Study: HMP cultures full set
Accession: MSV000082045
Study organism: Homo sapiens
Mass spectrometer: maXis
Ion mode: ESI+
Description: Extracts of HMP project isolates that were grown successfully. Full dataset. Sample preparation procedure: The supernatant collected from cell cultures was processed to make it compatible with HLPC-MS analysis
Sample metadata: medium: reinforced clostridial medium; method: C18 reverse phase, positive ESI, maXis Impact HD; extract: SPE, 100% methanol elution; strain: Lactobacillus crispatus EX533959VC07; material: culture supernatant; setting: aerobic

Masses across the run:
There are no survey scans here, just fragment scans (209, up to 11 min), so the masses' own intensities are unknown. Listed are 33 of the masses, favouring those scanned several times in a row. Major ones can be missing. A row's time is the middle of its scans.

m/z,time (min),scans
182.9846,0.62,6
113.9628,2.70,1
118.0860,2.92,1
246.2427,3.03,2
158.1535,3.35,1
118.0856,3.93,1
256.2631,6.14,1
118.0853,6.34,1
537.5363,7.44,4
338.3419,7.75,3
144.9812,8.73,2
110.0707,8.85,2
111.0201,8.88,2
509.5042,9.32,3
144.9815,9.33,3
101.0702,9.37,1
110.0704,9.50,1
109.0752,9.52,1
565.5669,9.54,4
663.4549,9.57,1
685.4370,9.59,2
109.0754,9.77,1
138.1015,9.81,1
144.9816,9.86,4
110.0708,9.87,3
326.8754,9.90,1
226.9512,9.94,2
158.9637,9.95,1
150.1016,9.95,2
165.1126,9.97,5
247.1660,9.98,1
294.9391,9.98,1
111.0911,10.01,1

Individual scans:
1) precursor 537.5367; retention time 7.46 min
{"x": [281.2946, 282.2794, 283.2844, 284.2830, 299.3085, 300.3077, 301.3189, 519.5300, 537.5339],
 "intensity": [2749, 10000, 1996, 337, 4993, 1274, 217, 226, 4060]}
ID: Tentatively N-[2-(hexadecanoylamino)ethyl]hexadecanamide, CCCCCCCCCCCCCCCC(=O)NCCNC(=O)CCCCCCCCCCCCCCC or a related isomer (C34H68N2O2, [M+H]+). Likely class: Fatty Acyls.
Annotated peaks:
  m/z 281.2946 C18H37N2+
  m/z 282.2794 C18H36NO+
  m/z 537.5339 C34H69N2O2+ (precursor)

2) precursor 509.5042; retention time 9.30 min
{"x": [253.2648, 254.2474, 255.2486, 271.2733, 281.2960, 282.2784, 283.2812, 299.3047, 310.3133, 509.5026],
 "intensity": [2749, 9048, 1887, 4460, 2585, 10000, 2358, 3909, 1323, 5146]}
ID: C32H65N2O2+; most likely C32H64N2O2 as [M+H]+. No structure assigned. Likely class: Fatty Acyls.
Annotated peaks:
  m/z 253.2648 C16H33N2+
  m/z 254.2474 C16H32NO+
  m/z 271.2733 C16H35N2O+
  m/z 281.2960 C18H37N2+
  m/z 282.2784 C18H36NO+
  m/z 299.3047 C18H39N2O+
  m/z 509.5026 C32H65N2O2+ (precursor)
Possible structures for C32H64N2O2 [M+H]+ (probability):
  N-[2-(tetradecanoylamino)ethyl]hexadecanamide, CCCCCCCCCCCCCCCC(=O)NCCNC(=O)CCCCCCCCCCCCC 0.50
  other 0.50

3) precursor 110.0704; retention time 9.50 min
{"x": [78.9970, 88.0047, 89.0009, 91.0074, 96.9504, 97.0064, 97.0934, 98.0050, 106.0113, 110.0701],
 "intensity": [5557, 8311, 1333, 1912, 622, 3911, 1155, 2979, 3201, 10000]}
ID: C5H8N3+; most likely C5H7N3 as [M+H]+. No structure assigned. Some main peaks are unassigned, so the spectrum may be mixed.

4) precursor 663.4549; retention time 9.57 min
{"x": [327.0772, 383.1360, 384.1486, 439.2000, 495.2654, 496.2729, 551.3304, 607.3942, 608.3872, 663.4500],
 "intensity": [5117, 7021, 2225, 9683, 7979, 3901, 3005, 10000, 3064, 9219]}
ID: Likely Tris(2,4-di-tert-butylphenyl)phosphate, CC(C)(C)c1ccc(OP(=O)(Oc2ccc(C(C)(C)C)cc2C(C)(C)C)Oc2ccc(C(C)(C)C)cc2C(C)(C)C)c(C(C)(C)C)c1 (C42H63O4P, [M+H]+). Likely class: Organic phosphoric acids and derivatives.
Annotated peaks:
  m/z 384.1486 C22H25O4P+•
  m/z 439.2000 C26H32O4P+
  m/z 495.2654 C30H40O4P+
  m/z 496.2729 C30H41O4P+•
  m/z 551.3304 C34H48O4P+
  m/z 663.4500 C42H64O4P+ (precursor)
Possible structures for C42H63O4P [M+H]+ (probability):
  Tris(2,4-di-tert-butylphenyl)phosphate, CC(C)(C)c1ccc(OP(=O)(Oc2ccc(C(C)(C)C)cc2C(C)(C)C)Oc2ccc(C(C)(C)C)cc2C(C)(C)C)c(C(C)(C)C)c1 0.71
  other 0.29

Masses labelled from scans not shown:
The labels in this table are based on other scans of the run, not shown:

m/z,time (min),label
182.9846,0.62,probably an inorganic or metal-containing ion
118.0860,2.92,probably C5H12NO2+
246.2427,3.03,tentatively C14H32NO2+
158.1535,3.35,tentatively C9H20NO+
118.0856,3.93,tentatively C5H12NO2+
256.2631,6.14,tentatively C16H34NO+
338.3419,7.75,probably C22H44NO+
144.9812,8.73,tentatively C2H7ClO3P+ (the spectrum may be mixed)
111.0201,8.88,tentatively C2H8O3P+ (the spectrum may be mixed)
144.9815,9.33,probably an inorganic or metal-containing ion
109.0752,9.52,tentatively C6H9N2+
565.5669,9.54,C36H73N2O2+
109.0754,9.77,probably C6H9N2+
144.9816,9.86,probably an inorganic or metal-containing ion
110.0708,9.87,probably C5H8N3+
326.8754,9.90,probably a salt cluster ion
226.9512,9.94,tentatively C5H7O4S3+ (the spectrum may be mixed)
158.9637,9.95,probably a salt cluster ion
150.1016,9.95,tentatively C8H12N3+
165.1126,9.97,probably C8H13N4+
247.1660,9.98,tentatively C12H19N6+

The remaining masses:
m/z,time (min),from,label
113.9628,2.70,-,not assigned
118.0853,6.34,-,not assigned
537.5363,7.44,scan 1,"tentatively N-[2-(hexadecanoylamino)ethyl]hexadecanamide or an isomer, C34H68N2O2 [M+H]+, usually a lab contaminant"
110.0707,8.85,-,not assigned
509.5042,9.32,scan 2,probably C32H64N2O2 [M+H]+
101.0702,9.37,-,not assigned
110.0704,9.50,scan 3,probably C5H7N3 [M+H]+ (the spectrum may be mixed)
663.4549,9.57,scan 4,"likely Tris(2,4-di-tert-butylphenyl)phosphate, C42H63O4P [M+H]+, usually a lab contaminant"
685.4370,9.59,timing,"probably [M+Na]+ of the molecule that gives 663.4549 (likely Tris(2,4-di-tert-butylphenyl)phosphate), usually a lab contaminant"
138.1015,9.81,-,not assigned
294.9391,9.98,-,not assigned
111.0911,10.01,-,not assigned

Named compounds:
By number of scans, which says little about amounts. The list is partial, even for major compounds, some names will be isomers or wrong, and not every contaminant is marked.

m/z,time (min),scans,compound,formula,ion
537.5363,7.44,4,"tentatively N-[2-(hexadecanoylamino)ethyl]hexadecanamide or an isomer, usually a lab contaminant",C34H68N2O2,[M+H]+
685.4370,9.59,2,"likely Tris(2,4-di-tert-butylphenyl)phosphate, usually a lab contaminant",C42H63O4P,probably [M+Na]+